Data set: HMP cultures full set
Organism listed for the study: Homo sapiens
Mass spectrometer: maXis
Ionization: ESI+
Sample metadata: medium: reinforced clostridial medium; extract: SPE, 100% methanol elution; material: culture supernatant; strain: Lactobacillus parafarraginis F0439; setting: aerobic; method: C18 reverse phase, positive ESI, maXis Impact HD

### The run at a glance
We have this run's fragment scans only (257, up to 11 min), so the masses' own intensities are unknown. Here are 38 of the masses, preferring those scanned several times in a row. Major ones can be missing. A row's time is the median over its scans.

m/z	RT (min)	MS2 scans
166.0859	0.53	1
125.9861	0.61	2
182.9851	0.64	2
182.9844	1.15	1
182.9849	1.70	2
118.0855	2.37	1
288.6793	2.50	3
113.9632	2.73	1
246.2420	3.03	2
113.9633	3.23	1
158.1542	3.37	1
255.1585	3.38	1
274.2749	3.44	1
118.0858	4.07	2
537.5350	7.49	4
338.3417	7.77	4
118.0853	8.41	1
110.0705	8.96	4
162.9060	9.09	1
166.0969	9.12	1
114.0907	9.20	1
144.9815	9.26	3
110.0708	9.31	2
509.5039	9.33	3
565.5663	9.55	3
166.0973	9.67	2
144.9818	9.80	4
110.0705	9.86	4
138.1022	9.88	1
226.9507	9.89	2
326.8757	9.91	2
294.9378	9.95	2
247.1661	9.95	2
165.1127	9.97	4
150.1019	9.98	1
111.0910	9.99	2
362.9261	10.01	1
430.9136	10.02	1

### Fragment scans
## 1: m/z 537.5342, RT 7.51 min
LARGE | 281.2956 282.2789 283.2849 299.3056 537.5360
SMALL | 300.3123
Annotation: Tentatively N-[2-(hexadecanoylamino)ethyl]hexadecanamide, CCCCCCCCCCCCCCCC(=O)NCCNC(=O)CCCCCCCCCCCCCCC or a related isomer (C34H68N2O2, [M+H]+). Likely class: Fatty Acyls.
Peaks: 281.2956: C18H37N2+; 282.2789: C18H36NO+; 299.3056: C18H39N2O+; 537.5360: precursor

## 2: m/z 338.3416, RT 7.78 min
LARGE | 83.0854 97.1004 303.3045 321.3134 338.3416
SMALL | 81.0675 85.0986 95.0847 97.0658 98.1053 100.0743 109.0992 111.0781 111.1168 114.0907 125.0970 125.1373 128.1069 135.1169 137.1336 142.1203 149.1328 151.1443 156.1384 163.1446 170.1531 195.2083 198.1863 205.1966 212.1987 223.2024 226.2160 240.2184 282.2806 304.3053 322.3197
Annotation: Likely formula C22H43NO ([M+H]+, ion C22H44NO+). Likely class: Fatty Acyls.
Peaks: 83.0854: C6H11+; 95.0847: C7H11+; 97.0658: C6H9O+; 97.1004: C7H13+; 100.0743: C5H10NO+; 111.1168: C8H15+; 114.0907: C6H12NO+; 128.1069: C7H14NO+; 135.1169: C10H15+; 149.1328: C11H17+; 156.1384: C9H18NO+ (loss of C13H26); 170.1531: C10H20NO+ (loss of C12H24); 212.1987: C13H26NO+ (loss of C9H18); 226.2160: C14H28NO+ (loss of C8H16); 303.3045: C22H39+ (loss of H2O + NH3); 321.3134: C22H41O+ (loss of NH3); 338.3416: precursor

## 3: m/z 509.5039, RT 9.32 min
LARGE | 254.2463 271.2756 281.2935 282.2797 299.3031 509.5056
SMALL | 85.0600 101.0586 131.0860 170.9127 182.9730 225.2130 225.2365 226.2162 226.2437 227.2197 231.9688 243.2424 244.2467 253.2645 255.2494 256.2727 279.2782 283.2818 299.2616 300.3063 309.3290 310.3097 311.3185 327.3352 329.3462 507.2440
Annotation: Likely formula C32H64N2O2 ([M+H]+, ion C32H65N2O2+). Likely class: Fatty Acyls.
Peaks: 226.2162: C14H28NO+; 243.2424: C14H31N2O+; 253.2645: C16H33N2+; 254.2463: C16H32NO+; 271.2756: C16H35N2O+; 281.2935: C18H37N2+; 282.2797: C18H36NO+; 299.3031: C18H39N2O+; 310.3097: C20H40NO+ (loss of C12H25NO); 327.3352: C20H43N2O+ (loss of C12H22O); 509.5056: precursor
Ranked candidates for C32H64N2O2 [M+H]+: N-[2-(tetradecanoylamino)ethyl]hexadecanamide, CCCCCCCCCCCCCCCC(=O)NCCNC(=O)CCCCCCCCCCCCC, p=50%; not listed, p=50%

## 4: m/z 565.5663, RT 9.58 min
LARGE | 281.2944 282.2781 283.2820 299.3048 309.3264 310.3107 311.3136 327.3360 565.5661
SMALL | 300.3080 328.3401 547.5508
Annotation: Likely N-[2-(hexadecanoylamino)ethyl]octadecanamide, CCCCCCCCCCCCCCCCCC(=O)NCCNC(=O)CCCCCCCCCCCCCCC or a close isomer (C36H72N2O2, [M+H]+). Likely class: Fatty Acyls.
Peaks: 281.2944: C18H37N2+; 282.2781: C18H36NO+; 299.3048: C18H39N2O+; 309.3264: C20H41N2+; 310.3107: C20H40NO+; 327.3360: C20H43N2O+; 565.5661: precursor

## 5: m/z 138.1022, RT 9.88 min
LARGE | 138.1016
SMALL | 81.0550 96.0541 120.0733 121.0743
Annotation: Likely formula C7H11N3 ([M+H]+, ion C7H12N3+).

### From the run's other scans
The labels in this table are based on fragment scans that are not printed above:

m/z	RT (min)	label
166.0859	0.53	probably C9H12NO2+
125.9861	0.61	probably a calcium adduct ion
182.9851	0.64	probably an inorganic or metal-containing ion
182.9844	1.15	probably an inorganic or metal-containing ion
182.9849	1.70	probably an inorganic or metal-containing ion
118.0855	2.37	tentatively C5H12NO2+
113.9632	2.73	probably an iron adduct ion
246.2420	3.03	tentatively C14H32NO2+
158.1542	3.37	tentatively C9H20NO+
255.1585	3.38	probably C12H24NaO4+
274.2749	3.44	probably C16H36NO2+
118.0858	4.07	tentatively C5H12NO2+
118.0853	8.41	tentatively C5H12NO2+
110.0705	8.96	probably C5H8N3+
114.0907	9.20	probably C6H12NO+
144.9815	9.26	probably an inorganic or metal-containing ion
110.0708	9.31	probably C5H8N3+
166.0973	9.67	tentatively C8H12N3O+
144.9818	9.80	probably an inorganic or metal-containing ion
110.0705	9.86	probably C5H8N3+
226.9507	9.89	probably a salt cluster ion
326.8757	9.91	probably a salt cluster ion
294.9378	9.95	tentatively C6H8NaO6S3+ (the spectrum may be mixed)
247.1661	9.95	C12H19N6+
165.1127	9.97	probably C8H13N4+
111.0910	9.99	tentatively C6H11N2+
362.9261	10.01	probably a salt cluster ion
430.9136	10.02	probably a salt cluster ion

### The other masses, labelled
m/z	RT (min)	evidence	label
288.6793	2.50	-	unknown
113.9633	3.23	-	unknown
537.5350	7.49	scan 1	tentatively N-[2-(hexadecanoylamino)ethyl]hexadecanamide or an isomer, C34H68N2O2 [M+H]+, usually a lab contaminant
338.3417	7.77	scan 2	probably C22H43NO [M+H]+
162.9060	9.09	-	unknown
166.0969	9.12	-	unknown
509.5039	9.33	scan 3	probably C32H64N2O2 [M+H]+
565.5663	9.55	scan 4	likely N-[2-(hexadecanoylamino)ethyl]octadecanamide or an isomer, C36H72N2O2 [M+H]+, usually a lab contaminant
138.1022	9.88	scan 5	probably C7H11N3 [M+H]+
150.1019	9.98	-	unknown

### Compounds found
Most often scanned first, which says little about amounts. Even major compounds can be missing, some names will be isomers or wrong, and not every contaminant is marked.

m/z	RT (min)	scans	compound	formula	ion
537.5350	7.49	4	tentatively N-[2-(hexadecanoylamino)ethyl]hexadecanamide or an isomer, usually a lab contaminant	C34H68N2O2	[M+H]+
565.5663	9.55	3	likely N-[2-(hexadecanoylamino)ethyl]octadecanamide or an isomer, usually a lab contaminant	C36H72N2O2	[M+H]+